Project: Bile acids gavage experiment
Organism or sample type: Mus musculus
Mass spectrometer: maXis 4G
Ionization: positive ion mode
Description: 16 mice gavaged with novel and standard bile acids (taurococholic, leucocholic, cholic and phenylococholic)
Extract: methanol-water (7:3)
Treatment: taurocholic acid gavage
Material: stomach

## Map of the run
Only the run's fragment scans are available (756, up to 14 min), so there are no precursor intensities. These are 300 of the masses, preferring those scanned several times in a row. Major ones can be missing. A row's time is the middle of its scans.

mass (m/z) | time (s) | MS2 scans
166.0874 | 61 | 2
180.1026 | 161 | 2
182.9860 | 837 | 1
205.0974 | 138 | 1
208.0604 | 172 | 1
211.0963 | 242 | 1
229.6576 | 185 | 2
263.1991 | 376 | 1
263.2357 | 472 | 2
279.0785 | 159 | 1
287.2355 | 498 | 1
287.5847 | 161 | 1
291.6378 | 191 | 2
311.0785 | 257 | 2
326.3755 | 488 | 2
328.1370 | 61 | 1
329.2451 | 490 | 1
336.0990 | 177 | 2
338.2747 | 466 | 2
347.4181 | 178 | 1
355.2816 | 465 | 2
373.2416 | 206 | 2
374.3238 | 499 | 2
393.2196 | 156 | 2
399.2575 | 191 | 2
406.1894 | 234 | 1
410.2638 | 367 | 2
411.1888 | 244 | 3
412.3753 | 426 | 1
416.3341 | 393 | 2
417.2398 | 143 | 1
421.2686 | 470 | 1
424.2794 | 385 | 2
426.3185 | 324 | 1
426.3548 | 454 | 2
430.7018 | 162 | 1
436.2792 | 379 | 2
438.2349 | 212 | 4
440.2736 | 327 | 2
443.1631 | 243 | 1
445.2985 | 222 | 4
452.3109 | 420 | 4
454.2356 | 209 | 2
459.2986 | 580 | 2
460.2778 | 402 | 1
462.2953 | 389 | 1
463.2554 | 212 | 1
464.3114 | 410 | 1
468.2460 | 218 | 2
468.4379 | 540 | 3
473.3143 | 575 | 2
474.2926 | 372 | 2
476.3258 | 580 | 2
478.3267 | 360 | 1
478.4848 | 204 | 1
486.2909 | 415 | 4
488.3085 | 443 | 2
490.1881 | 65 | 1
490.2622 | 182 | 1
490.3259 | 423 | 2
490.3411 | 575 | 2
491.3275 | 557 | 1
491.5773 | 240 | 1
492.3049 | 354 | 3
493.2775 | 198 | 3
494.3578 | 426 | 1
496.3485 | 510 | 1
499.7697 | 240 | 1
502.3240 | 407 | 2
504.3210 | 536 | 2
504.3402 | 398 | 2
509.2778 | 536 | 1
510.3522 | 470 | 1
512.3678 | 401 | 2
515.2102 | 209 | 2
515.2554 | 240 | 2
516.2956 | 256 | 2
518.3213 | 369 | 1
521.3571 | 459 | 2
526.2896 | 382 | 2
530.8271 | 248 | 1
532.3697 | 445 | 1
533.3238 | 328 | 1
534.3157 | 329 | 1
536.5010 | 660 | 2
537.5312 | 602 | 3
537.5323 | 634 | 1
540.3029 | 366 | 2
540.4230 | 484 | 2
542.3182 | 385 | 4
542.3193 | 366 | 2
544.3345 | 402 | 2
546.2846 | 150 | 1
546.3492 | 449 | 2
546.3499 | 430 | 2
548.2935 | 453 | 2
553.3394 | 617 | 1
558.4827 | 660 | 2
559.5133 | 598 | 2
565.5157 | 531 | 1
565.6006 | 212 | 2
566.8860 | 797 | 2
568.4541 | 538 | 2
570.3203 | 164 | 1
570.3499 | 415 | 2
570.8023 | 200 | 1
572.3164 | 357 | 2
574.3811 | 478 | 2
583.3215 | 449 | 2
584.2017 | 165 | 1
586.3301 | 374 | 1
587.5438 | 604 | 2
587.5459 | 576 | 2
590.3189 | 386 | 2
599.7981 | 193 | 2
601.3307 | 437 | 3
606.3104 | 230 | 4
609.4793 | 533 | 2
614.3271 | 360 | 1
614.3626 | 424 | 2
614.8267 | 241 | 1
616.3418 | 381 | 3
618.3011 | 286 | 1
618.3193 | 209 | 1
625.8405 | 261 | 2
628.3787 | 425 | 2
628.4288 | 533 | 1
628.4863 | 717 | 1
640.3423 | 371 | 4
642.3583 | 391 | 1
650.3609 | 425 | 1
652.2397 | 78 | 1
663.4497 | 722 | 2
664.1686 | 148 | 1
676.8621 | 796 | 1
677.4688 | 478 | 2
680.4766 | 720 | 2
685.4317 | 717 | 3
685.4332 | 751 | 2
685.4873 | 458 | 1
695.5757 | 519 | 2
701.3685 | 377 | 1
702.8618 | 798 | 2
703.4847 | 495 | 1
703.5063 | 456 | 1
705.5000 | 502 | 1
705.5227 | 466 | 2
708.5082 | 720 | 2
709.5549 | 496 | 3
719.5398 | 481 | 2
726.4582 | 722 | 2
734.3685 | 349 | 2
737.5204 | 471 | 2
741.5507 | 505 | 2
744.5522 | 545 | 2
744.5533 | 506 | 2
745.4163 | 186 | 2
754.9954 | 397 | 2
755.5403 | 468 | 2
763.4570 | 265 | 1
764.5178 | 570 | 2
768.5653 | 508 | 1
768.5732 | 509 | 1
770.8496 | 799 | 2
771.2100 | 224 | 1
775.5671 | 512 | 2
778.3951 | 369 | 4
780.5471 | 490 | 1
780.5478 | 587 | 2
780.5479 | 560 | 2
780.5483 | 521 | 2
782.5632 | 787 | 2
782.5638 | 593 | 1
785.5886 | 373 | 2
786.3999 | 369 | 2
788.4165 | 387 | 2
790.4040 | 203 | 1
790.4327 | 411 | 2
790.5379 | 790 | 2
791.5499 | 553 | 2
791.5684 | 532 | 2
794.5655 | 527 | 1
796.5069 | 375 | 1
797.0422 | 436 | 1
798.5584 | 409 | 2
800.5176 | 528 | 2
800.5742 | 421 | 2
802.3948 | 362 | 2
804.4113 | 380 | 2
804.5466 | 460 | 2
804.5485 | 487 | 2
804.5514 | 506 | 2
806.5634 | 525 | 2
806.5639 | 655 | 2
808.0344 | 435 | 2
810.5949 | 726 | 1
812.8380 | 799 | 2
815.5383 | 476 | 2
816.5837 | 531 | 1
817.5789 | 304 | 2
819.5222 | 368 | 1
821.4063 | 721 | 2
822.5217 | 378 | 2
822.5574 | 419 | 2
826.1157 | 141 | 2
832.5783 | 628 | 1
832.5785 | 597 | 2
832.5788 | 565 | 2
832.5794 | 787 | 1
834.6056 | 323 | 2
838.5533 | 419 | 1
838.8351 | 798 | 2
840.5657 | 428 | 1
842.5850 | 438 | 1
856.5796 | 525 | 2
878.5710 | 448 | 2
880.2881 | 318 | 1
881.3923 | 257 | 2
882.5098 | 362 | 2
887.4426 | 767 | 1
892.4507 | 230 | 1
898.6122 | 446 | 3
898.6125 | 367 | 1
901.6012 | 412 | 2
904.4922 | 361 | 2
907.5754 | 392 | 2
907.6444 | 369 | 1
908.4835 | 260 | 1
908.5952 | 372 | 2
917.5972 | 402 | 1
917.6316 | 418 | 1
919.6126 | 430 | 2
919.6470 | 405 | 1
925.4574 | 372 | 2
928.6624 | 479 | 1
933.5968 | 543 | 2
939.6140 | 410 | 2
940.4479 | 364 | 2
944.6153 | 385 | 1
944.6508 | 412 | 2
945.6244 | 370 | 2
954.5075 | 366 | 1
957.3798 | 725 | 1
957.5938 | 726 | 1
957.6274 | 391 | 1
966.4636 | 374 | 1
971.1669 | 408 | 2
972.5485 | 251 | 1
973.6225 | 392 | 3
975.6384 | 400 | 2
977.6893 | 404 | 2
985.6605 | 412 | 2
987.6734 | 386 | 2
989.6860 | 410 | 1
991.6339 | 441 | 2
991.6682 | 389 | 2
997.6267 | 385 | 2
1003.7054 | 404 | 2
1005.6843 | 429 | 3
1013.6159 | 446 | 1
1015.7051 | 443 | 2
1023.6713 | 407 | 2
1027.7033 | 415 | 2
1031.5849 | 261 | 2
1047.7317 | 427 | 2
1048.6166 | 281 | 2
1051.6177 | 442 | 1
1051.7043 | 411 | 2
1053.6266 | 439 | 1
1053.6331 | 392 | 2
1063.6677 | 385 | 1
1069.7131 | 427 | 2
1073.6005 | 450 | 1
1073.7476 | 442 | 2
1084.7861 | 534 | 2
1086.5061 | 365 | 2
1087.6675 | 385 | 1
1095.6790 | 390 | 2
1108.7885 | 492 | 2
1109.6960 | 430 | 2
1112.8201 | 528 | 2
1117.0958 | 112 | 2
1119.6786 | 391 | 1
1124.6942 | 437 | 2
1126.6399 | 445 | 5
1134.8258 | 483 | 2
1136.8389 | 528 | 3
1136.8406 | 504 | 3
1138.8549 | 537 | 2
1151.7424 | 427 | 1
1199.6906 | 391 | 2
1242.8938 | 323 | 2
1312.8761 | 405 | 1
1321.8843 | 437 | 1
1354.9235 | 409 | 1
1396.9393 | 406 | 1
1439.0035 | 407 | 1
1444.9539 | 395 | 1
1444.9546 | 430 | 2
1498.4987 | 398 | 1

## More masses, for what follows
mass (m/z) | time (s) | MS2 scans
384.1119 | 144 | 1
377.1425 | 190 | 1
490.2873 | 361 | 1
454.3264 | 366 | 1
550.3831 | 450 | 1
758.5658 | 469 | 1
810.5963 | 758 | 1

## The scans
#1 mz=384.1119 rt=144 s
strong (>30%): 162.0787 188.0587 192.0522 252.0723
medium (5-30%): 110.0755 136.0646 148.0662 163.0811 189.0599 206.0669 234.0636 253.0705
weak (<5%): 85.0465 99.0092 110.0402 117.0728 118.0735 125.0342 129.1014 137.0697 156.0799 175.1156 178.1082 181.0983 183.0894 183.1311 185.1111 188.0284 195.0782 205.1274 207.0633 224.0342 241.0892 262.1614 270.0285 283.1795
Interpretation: Tentative: S-N6-succinyladenosine (C14H17N5O8, [M+H]+), O=C(O)CC(Nc1ncnc2c1ncn2C1OC(CO)C(O)C1O)C(=O)O, or a close isomer.
Peak assignments: m/z 192.0522 C7H6N5O2+ (loss of C7H12O6); m/z 188.0587 C10H8N2O2+•; m/z 162.0787 C9H10N2O+•

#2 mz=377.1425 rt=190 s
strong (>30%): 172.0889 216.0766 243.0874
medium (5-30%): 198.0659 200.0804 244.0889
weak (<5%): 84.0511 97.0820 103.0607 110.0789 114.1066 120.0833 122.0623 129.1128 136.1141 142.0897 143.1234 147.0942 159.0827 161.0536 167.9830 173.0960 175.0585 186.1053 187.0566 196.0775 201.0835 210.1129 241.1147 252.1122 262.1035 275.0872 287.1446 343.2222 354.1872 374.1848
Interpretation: [M+H]+ of C17H20N4O6, probably Riboflavin, Cc1cc2nc3c(=O)[nH]c(=O)nc-3n(CC(O)C(O)C(O)CO)c2cc1C. (p = 0.89). Class: Pteridines and derivatives.
Ranked candidates for C17H20N4O6 [M+H]+: 0.89 Riboflavin, Cc1cc2nc3c(=O)[nH]c(=O)nc-3n(CC(O)C(O)C(O)CO)c2cc1C; 0.11 not listed
Peak assignments: m/z 252.1122 C15H14N3O+ (loss of C2H7NO5); m/z 216.0766 C11H10N3O2+ (loss of C6H11NO4); m/z 200.0804 C8H12N2O4+•; m/z 198.0659 C11H8N3O+ (loss of C6H13NO5); m/z 173.0960 C12H13O+; m/z 172.0889 C12H12O+•; m/z 129.1128 C5H13N4+

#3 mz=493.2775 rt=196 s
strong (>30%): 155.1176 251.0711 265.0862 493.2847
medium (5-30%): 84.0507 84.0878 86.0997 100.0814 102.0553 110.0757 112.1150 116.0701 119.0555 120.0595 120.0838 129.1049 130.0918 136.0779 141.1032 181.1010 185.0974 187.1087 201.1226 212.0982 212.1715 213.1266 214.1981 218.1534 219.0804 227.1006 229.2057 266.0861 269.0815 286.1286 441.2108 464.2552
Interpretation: Tentatively O=C1C2c3cc(ccc3OC2c2ccc(O)cc2)C2CC(O)=NCCCN1CCCCNCCCN2 or a related isomer (C28H36N4O4, [M+H]+). A better scan would help confirm this. (p = 0.50).
Ranked candidates for C28H36N4O4 [M+H]+: 0.28 O=C1C2c3cc(ccc3OC2c2ccc(O)cc2)C2CC(O)=NCCCN1CCCCNCCCN2; 0.10 O=C1CC2NCCCNCCCCN(CCCN1)C(=O)C=Cc1ccc(O)c(c1)Oc1ccc2cc1; 0.09 O=C1CC2NCCCNCCCCN(CCCN1)C(=O)C1c3c(cccc32)OC1c1ccc(O)cc1; 0.05 O=C1CC2NCCCCNCCCN(CCCN1)C(=O)C1c3cc2ccc3OC1c1ccc(O)cc1; 0.48 not listed
Peak assignments: m/z 493.2847 precursor; m/z 464.2552 C27H34N3O4+ (loss of CH3N); m/z 265.0862 C17H13O3+; m/z 251.0711 C16H11O3+; m/z 219.0804 C16H11O+; m/z 218.1534 C14H20NO+; m/z 201.1226 C9H17N2O3+; m/z 187.1087 C8H15N2O3+; m/z 185.0974 C13H13O+; m/z 181.1010 C14H13+; m/z 155.1176 C8H15N2O+; m/z 141.1032 C7H13N2O+; m/z 116.0701 C5H10NO2+; m/z 102.0553 C4H8NO2+

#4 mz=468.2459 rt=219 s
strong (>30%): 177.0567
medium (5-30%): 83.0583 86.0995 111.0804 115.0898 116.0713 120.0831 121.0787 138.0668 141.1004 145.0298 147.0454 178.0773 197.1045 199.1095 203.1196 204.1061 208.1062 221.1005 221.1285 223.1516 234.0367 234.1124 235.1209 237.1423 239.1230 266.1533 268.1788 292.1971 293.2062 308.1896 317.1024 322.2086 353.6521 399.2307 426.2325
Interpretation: Tentatively COc1cc(C=CC(=O)NCCCNCCCCNC(=O)C=Cc2ccc(O)cc2)ccc1O or a related isomer (C26H33N3O5, [M+H]+). (p = 0.50).
Ranked candidates for C26H33N3O5 [M+H]+: 0.16 COc1cc(C=CC(=O)NCCCNCCCCNC(=O)C=Cc2ccc(O)cc2)ccc1O; 0.12 COc1cc(C=CC(=O)NCCCCNCCCNC(=O)C=Cc2ccc(O)cc2)ccc1O; 0.05 COc1cc(C=CC(=O)N(CCCN)CCCCNC(=O)C=Cc2ccc(O)cc2)ccc1O; 0.05 COc1cc(C=CC(=O)N(CCCCN)CCCNC(=O)C=Cc2ccc(O)cc2)ccc1O; 0.62 not listed
Peak assignments: m/z 266.1533 C18H20NO+; m/z 234.1124 C13H16NO3+; m/z 221.1285 C12H17N2O2+; m/z 178.0773 C14H10+•; m/z 177.0567 C13H7N+•; m/z 138.0668 C6H8N3O+; m/z 116.0713 C5H10NO2+; m/z 111.0804 C7H11O+

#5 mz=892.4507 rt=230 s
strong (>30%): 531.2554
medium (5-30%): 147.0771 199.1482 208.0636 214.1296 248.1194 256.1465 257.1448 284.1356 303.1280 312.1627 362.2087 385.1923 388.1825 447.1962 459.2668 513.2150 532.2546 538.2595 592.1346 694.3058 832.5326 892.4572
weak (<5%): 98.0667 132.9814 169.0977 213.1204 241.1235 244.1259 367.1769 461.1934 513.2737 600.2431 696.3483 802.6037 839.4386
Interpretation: Tentatively CC(C)C(N)C(=O)NC(C(=O)NC(Cc1ccc(O)cc1)C(=O)N1CCCC1C(=O)NC(Cc1c[nH]c2ccccc12)C(=O)NC(C(=O)NC(CCC(N)=O)C(=O)O)C(C)O)C(C)C or a related isomer (C44H61N9O11, [M+H]+). (p = 0.50).
Ranked candidates for C44H61N9O11 [M+H]+: 0.40 CC(C)C(N)C(=O)NC(C(=O)NC(Cc1ccc(O)cc1)C(=O)N1CCCC1C(=O)NC(Cc1c[nH]c2ccccc12)C(=O)NC(C(=O)NC(CCC(N)=O)C(=O)O)C(C)O)C(C)C; 0.05 CC(C)C(N)C(=O)NC(C(=O)NC(Cc1ccc(O)cc1)C(=O)N1CCCC1C(=O)NC(Cc1c[nH]c2ccccc12)C(=O)NC(C(=O)NC(CCC(=O)O)C(N)=O)C(C)O)C(C)C (in silico); 0.55 not listed
Peak assignments: m/z 892.4572 precursor; m/z 592.1346 C27H22N5O11+; m/z 312.1627 C8H22N7O6+; m/z 248.1194 C16H14N3+; m/z 241.1235 C16H17O2+; m/z 214.1296 C8H16N5O2+; m/z 199.1482 C15H19+; m/z 169.0977 C8H13N2O2+; m/z 147.0771 C5H11N2O3+

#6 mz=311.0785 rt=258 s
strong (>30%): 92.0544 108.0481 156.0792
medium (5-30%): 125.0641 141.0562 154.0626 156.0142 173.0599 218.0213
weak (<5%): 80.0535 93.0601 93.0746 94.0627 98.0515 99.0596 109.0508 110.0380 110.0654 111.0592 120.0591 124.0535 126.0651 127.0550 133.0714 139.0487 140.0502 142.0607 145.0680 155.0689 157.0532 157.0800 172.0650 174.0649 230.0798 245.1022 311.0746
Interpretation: Putatively Sulfadimethoxine (C12H14N4O4S, [M+H]+): COc1cc(NS(=O)(=O)c2ccc(N)cc2)nc(OC)n1 The spectrum does not separate it from Sulfadoxine (COc1ncnc(NS(=O)(=O)c2ccc(N)cc2)c1OC).
Peak assignments: m/z 154.0626 C8H10O3+•; m/z 140.0502 C10H6N+ (loss of C2H9N3O4S); m/z 127.0550 C10H7+ (loss of C2H8N4O4S); m/z 108.0481 C3H10NOS+

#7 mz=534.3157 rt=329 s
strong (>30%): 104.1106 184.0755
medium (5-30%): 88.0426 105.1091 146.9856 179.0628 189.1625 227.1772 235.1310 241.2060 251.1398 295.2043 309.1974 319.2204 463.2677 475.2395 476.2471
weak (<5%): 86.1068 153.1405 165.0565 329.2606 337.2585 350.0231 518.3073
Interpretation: A weak lead: PC 18:2, C26H48NO8P, [M+H]+. (p = 0.66).
Peak assignments: m/z 295.2043 C14H32O4P+; m/z 251.1398 C11H24O4P+; m/z 184.0755 C12H10NO+

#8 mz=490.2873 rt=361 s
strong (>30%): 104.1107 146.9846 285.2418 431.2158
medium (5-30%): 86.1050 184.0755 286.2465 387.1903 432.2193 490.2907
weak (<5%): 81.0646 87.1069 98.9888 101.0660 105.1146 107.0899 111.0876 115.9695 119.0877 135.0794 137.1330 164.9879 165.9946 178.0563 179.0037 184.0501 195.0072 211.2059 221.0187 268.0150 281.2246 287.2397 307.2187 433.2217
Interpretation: A weak lead: LPC 14:0, C22H46NO7P, [M+Na]+. (p = 0.69).
Peak assignments: m/z 490.2907 precursor; m/z 431.2158 C19H37NaO7P+ (loss of C3H9N); m/z 387.1903 C17H33NaO6P+ (loss of C5H13NO); m/z 285.2418 C17H33O3+; m/z 184.0755 C12H10NO+; m/z 146.9846 C4H4O4P+

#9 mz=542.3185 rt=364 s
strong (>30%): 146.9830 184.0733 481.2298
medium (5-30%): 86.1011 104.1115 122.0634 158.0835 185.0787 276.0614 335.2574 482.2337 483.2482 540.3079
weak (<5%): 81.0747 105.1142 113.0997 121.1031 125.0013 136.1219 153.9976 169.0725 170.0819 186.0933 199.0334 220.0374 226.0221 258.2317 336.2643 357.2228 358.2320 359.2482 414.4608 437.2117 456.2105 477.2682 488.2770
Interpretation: A weak lead: LPC 20:5, C28H48NO7P, [M+H]+.

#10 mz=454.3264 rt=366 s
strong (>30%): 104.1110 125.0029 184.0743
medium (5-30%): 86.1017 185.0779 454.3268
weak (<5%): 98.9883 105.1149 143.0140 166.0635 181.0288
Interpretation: Likely the lipid LPC O-14:0 (C22H48NO6P, [M+H]+). (p = 0.80).
Peak assignments: m/z 454.3268 precursor; m/z 184.0743 C5H15NO4P+

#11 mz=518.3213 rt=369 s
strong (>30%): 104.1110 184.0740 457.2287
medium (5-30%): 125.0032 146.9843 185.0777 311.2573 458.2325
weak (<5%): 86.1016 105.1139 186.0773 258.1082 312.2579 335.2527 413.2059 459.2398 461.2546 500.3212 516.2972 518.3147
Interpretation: Likely the lipid LPC 18:3 (C26H48NO7P, [M+H]+). (p = 0.75).
Peak assignments: m/z 311.2573 C19H35O3+; m/z 184.0740 C5H15NO4P+; m/z 146.9843 C4H4O4P+

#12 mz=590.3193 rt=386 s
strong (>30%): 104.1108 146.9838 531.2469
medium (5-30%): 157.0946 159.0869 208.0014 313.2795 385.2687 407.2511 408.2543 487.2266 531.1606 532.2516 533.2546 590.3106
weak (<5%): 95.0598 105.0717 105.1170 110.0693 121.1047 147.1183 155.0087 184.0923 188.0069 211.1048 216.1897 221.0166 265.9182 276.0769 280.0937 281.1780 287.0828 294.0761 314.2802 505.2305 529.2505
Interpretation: Likely the lipid LPC 22:6 (C30H50NO7P, [M+Na]+). Another ion of the same compound would help confirm this. (p = 0.79).
Peak assignments: m/z 531.2469 C27H41NaO7P+ (loss of C3H9N); m/z 505.2305 C25H39NaO7P+ (loss of C5H11N); m/z 276.0769 C12H16NNaO3P+; m/z 146.9838 C4H4O4P+

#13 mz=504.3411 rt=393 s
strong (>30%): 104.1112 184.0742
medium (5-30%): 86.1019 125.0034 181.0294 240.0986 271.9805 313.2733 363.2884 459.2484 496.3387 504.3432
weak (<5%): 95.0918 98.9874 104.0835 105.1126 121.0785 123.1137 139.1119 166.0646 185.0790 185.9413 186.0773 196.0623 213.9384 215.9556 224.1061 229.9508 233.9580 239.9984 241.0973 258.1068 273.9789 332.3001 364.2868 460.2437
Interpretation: A weak lead: LPC O-18:3, C26H50NO6P, [M+H]+. (p = 0.65).
Peak assignments: m/z 504.3432 precursor; m/z 363.2884 C23H39O3+; m/z 313.2733 C19H37O3+ (loss of C7H14NO3P); m/z 240.0986 C8H19NO5P+; m/z 184.0742 C5H15NO4P+

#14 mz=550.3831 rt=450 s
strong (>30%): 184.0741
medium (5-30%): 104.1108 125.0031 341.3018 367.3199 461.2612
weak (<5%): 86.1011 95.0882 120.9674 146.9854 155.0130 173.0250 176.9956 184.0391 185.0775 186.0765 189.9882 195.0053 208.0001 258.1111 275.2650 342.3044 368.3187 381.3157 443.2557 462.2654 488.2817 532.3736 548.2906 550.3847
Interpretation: [M+H]+ of LPC 20:1, C28H56NO7P. (p = 0.98).
Peak assignments: m/z 550.3847 precursor; m/z 367.3199 C23H43O3+ (loss of C5H14NO4P); m/z 208.0001 C5H7NO6P+; m/z 195.0053 C5H8O6P+; m/z 184.0741 C5H15NO4P+

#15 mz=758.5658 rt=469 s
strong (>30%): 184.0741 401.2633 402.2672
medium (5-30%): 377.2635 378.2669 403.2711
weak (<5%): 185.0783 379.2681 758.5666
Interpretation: PC 34:2, C42H80NO8P, [M+H]+; phosphatidylcholine by its class-specific fragments.
Peak assignments: m/z 758.5666 precursor; m/z 184.0741 C5H15NO4P+

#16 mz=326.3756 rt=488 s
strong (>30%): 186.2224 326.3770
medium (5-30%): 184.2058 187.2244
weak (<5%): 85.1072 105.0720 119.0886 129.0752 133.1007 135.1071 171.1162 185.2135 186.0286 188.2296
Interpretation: [M]+ of C22H48N: Didecyl-dimethylammonium, CCCCCCCCCC[N+](C)(C)CCCCCCCCCC, or an isomer much like it. (p = 0.96).
Peak assignments: m/z 326.3770 precursor; m/z 186.2224 C12H28N+ (loss of C10H20); m/z 184.2058 C12H26N+ (loss of C10H22)

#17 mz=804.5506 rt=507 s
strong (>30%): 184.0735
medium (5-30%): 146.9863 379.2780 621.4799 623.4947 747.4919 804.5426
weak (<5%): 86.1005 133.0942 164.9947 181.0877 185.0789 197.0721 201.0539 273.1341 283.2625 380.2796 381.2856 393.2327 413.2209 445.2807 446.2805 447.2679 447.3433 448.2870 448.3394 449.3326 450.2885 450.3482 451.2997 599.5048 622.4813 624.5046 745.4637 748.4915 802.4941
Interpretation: [M+H]+ of PC 38:7, C46H78NO8P. (p = 0.93).
Peak assignments: m/z 184.0735 C5H15NO4P+

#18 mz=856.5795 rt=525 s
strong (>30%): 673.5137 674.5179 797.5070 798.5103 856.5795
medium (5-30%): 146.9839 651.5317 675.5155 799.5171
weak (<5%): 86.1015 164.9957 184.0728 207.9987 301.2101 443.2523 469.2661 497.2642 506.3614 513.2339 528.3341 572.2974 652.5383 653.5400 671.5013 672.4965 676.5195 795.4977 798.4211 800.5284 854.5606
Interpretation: A weak lead: PC 40:6, C48H84NO8P, [M+Na]+. (p = 0.56).
Peak assignments: m/z 856.5795 precursor; m/z 799.5171 C44H75NNaO8P+•; m/z 797.5070 C45H75NaO8P+ (loss of C3H9N); m/z 652.5383 C37H76NNaO4P+; m/z 146.9839 C4H4O4P+

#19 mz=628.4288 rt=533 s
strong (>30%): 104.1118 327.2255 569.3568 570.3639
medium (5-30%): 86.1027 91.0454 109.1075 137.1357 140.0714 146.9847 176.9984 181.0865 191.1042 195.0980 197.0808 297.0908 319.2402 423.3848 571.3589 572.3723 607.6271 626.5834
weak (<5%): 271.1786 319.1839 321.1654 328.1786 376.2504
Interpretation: Likely the lipid LPC 24:1 (C32H64NO7P, [M+Na]+). (p = 0.88).
Peak assignments: m/z 572.3723 C28H56NNaO7P+ (loss of C4H8); m/z 569.3568 C29H55NaO7P+ (loss of C3H9N); m/z 423.3848 C27H51O3+; m/z 197.0808 C10H13O4+; m/z 191.1042 C10H16NaO2+; m/z 181.0865 C10H13O3+; m/z 146.9847 C4H4O4P+; m/z 140.0714 C7H10NO2+

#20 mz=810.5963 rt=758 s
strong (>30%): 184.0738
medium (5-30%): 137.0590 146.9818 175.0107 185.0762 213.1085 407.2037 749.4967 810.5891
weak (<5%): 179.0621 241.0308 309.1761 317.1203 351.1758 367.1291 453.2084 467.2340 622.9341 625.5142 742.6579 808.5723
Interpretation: [M+H]+ of PC 38:4, C46H84NO8P. (p = 1.00).
Peak assignments: m/z 625.5142 C34H74O7P+ (loss of C12H11NO); m/z 367.1291 C18H24O6P+; m/z 351.1758 C26H23O+; m/z 184.0738 C5H15NO4P+; m/z 137.0590 C8H9O2+

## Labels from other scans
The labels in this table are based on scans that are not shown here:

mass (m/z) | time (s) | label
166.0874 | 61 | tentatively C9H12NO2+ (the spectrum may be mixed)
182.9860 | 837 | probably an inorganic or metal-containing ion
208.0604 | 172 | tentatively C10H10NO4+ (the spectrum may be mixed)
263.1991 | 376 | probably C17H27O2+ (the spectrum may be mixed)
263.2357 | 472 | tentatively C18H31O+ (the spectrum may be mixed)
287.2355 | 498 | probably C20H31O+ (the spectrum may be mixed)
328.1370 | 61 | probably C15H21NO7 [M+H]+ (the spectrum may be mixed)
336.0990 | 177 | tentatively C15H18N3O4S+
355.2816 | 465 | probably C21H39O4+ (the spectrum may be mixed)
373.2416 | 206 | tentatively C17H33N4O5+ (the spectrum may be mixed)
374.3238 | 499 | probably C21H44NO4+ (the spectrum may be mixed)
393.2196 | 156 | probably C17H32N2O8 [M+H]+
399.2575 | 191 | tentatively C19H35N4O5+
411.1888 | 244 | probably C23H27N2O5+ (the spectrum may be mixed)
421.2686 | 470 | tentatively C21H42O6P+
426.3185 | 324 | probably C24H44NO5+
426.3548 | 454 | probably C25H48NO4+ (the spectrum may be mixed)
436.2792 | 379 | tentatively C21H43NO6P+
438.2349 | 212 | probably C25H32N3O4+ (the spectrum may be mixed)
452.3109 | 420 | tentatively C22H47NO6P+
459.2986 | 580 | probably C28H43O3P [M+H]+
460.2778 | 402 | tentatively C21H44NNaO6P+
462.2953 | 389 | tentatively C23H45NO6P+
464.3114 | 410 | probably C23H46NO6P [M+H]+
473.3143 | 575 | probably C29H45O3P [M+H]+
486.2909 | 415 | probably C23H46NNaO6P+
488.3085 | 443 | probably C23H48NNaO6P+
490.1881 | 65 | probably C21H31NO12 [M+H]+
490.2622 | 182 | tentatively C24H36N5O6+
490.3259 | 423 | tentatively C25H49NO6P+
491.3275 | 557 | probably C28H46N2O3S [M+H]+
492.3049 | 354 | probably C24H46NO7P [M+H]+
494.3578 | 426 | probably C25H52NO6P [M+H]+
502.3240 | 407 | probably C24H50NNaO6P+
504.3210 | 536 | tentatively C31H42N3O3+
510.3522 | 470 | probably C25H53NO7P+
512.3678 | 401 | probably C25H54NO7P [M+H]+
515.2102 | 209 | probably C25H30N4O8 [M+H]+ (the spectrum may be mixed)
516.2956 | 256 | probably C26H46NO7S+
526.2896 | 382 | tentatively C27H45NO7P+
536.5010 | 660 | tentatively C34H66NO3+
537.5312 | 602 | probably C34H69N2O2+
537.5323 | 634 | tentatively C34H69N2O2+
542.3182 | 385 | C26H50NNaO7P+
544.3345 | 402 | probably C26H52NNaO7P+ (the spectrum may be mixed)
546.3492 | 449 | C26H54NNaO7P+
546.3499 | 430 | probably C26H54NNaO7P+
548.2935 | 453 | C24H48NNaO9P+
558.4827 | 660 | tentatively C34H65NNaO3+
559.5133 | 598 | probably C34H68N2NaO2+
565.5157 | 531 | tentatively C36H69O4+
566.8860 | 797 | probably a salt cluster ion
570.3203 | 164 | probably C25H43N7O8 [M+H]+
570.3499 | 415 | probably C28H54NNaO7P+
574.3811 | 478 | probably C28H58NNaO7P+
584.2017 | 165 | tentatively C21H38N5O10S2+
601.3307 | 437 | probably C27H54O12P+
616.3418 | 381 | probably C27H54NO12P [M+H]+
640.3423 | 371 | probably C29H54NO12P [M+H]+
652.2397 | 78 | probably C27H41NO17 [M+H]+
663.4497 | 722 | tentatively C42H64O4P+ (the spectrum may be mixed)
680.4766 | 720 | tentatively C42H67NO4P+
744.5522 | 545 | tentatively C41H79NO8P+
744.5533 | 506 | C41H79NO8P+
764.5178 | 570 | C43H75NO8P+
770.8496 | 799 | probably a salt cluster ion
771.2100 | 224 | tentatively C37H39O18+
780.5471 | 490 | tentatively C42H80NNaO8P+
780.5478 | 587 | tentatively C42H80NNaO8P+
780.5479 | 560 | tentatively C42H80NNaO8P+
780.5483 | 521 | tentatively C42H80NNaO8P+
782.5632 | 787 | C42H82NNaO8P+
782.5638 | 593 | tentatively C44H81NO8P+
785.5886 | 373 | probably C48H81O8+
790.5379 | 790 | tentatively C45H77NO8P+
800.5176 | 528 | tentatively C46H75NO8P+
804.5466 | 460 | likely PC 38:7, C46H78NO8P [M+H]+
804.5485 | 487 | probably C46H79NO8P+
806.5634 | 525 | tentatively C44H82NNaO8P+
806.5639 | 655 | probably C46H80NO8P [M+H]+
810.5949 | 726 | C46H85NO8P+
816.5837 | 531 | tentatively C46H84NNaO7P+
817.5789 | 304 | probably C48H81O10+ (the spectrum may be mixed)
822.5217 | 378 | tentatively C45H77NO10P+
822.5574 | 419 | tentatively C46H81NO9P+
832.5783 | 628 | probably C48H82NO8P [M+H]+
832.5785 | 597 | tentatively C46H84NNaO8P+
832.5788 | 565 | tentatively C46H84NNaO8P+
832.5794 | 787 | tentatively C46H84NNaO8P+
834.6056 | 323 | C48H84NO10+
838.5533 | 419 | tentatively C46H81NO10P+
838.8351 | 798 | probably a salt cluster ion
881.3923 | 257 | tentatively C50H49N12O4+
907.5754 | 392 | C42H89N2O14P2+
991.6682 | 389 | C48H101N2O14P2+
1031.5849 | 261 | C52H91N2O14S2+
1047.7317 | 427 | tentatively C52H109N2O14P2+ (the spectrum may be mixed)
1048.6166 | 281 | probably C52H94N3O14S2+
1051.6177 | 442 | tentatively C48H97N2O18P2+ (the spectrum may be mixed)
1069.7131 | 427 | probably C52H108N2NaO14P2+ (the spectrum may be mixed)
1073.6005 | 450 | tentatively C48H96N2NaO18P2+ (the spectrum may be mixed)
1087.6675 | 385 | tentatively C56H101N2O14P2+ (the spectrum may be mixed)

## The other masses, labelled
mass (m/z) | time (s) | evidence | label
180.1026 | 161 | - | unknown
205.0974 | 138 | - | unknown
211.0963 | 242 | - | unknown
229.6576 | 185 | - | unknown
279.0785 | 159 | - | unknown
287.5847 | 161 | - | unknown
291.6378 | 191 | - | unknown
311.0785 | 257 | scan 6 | putatively Sulfadimethoxine or an isomer, C12H14N4O4S [M+H]+, often an added standard
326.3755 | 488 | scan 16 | Didecyl-dimethylammonium or an isomer, C22H48N [M]+, usually a lab contaminant
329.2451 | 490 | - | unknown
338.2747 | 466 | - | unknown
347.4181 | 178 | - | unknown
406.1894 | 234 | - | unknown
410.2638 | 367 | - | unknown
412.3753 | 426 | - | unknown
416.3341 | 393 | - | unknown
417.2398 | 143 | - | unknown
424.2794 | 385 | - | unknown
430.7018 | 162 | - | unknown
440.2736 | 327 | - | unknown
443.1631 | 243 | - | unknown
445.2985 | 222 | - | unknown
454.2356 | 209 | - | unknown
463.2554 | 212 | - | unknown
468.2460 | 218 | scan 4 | tentatively COc1cc(C=CC(=O)NCCCNCCCCNC(=O)C=Cc2ccc(O)cc2)ccc1O or an isomer, C26H33N3O5 [M+H]+
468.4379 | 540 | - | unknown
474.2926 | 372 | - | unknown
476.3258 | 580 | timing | probably [M+NH4]+ of the molecule that gives 459.2986 (C28H43O3P)
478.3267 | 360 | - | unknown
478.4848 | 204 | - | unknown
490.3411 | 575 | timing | probably [M+NH4]+ of the molecule that gives 473.3143 (C29H45O3P)
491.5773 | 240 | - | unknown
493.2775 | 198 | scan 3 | tentatively O=C1C2c3cc(ccc3OC2c2ccc(O)cc2)C2CC(O)=NCCCN1CCCCNCCCN2 or an isomer, C28H36N4O4 [M+H]+
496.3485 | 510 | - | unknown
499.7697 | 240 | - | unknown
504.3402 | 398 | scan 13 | tentatively LPC O-18:3, C26H50NO6P [M+H]+
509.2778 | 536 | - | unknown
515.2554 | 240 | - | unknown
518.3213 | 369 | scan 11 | likely LPC 18:3, C26H48NO7P [M+H]+
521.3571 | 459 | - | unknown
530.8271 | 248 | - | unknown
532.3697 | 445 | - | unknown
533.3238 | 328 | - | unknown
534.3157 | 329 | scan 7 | tentatively PC 18:2, C26H48NO8P [M+H]+
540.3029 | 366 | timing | probably [M+Na]+ of the molecule that gives 518.3213 (likely LPC 18:3)
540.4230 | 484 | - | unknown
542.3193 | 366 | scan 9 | tentatively LPC 20:5, C28H48NO7P [M+H]+
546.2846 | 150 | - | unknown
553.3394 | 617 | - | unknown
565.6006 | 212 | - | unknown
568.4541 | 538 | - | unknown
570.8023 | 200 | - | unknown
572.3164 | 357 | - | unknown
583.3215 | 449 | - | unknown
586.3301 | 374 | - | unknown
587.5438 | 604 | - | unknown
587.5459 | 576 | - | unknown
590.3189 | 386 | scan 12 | likely LPC 22:6, C30H50NO7P [M+Na]+
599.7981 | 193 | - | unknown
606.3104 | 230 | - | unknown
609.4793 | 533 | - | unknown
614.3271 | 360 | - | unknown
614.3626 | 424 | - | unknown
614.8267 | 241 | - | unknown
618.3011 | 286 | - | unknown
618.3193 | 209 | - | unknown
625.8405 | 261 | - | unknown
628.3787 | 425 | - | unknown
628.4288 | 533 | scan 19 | likely LPC 24:1, C32H64NO7P [M+Na]+
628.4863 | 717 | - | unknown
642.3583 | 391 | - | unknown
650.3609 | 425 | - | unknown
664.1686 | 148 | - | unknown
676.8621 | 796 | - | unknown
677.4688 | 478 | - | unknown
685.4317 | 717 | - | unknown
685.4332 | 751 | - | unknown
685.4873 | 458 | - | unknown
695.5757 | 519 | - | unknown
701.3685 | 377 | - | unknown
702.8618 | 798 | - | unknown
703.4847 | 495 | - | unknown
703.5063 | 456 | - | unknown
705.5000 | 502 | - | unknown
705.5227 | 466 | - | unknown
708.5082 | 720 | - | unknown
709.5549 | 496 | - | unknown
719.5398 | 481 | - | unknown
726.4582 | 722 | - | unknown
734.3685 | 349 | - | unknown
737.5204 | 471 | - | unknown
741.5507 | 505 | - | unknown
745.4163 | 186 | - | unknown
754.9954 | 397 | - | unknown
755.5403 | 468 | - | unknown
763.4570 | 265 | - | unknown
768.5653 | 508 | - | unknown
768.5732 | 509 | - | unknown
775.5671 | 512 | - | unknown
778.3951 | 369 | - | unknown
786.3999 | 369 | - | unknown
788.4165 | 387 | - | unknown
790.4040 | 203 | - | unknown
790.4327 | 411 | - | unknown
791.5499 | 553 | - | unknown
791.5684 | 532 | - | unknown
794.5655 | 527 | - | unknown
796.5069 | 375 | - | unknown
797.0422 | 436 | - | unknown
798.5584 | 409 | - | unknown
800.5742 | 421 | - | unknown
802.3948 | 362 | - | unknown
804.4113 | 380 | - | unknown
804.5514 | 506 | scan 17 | PC 38:7, C46H78NO8P [M+H]+
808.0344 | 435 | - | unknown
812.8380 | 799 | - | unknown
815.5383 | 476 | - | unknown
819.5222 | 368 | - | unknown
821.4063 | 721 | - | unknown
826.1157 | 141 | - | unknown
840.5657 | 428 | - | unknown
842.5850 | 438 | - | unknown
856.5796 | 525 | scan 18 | tentatively PC 40:6, C48H84NO8P [M+Na]+
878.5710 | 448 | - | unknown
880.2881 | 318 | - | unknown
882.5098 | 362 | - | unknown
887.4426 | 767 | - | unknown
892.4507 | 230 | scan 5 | tentatively CC(C)C(N)C(=O)NC(C(=O)NC(Cc1ccc(O)cc1)C(=O)N1CCCC1C(=O)NC(Cc1c[nH]c2ccccc12)C(=O)NC(C(=O)NC(CCC(N)=O)C(=O)O)C(C)O)C(C)C or an isomer, C44H61N9O11 [M+H]+
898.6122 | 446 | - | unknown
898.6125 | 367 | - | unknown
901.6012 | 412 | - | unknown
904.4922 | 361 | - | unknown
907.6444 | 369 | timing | probably [2M+H]+ of the molecule that gives 454.3264 (likely LPC O-14:0)
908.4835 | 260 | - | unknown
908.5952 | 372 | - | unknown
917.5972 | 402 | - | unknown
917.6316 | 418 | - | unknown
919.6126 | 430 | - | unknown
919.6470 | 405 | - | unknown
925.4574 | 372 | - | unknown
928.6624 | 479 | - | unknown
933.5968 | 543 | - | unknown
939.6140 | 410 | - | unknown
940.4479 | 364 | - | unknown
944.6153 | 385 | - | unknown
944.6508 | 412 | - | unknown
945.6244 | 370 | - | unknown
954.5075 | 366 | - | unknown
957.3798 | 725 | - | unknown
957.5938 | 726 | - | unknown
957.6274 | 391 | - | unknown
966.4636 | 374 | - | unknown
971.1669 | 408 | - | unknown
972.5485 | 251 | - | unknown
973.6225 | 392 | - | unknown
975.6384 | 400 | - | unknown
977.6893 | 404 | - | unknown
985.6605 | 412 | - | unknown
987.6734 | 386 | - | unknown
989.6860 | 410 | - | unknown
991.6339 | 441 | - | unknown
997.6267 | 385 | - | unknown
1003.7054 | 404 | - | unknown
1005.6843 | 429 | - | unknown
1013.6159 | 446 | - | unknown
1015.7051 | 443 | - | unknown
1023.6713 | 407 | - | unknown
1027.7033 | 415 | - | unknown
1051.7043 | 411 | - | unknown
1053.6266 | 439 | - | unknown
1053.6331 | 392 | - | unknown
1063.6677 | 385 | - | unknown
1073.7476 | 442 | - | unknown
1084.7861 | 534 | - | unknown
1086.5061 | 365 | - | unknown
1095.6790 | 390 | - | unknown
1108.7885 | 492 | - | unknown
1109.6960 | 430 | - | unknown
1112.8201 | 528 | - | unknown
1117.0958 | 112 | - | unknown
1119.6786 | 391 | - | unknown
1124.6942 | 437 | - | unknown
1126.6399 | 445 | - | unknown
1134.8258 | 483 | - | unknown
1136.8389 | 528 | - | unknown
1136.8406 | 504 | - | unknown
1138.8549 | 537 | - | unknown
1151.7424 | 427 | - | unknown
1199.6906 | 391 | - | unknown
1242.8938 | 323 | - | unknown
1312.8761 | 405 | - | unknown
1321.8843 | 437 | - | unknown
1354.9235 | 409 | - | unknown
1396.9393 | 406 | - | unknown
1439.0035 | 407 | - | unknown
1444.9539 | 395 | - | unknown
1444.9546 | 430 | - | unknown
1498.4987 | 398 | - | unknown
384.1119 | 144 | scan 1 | tentatively S-N6-succinyladenosine or an isomer, C14H17N5O8 [M+H]+
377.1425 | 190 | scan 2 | likely Riboflavin, C17H20N4O6 [M+H]+
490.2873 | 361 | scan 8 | tentatively LPC 14:0, C22H46NO7P [M+Na]+
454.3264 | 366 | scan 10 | likely LPC O-14:0, C22H48NO6P [M+H]+
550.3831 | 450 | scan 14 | LPC 20:1, C28H56NO7P [M+H]+
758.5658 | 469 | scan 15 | PC 34:2, C42H80NO8P [M+H]+
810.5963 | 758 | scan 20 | PC 38:4, C46H84NO8P [M+H]+

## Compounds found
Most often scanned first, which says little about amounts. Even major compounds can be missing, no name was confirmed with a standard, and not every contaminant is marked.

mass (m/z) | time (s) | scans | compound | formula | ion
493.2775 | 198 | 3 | tentatively O=C1C2c3cc(ccc3OC2c2ccc(O)cc2)C2CC(O)=NCCCN1CCCCNCCCN2 or an isomer | C28H36N4O4 | [M+H]+
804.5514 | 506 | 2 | PC 38:7 | C46H78NO8P | [M+H]+
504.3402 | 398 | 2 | tentatively LPC O-18:3 | C26H50NO6P | [M+H]+
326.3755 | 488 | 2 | Didecyl-dimethylammonium or an isomer, usually a lab contaminant | C22H48N | [M]+
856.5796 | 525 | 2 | tentatively PC 40:6 | C48H84NO8P | [M+Na]+
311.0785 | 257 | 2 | putatively Sulfadimethoxine or an isomer, often an added standard | C12H14N4O4S | [M+H]+
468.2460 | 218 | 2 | tentatively COc1cc(C=CC(=O)NCCCNCCCCNC(=O)C=Cc2ccc(O)cc2)ccc1O or an isomer | C26H33N3O5 | [M+H]+
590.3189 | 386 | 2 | likely LPC 22:6 | C30H50NO7P | [M+Na]+
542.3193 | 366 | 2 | tentatively LPC 20:5 | C28H48NO7P | [M+H]+
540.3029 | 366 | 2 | likely LPC 18:3 | C26H48NO7P | probably [M+Na]+
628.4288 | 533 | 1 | likely LPC 24:1 | C32H64NO7P | [M+Na]+
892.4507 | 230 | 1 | tentatively CC(C)C(N)C(=O)NC(C(=O)NC(Cc1ccc(O)cc1)C(=O)N1CCCC1C(=O)NC(Cc1c[nH]c2ccccc12)C(=O)NC(C(=O)NC(CCC(N)=O)C(=O)O)C(C)O)C(C)C or an isomer | C44H61N9O11 | [M+H]+
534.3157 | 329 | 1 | tentatively PC 18:2 | C26H48NO8P | [M+H]+
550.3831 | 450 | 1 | LPC 20:1 | C28H56NO7P | [M+H]+
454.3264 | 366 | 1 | likely LPC O-14:0 | C22H48NO6P | [M+H]+
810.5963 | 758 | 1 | PC 38:4 | C46H84NO8P | [M+H]+
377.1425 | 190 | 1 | likely Riboflavin | C17H20N4O6 | [M+H]+
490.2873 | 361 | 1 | tentatively LPC 14:0 | C22H46NO7P | [M+Na]+
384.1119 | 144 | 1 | tentatively S-N6-succinyladenosine or an isomer | C14H17N5O8 | [M+H]+
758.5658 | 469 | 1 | PC 34:2 | C42H80NO8P | [M+H]+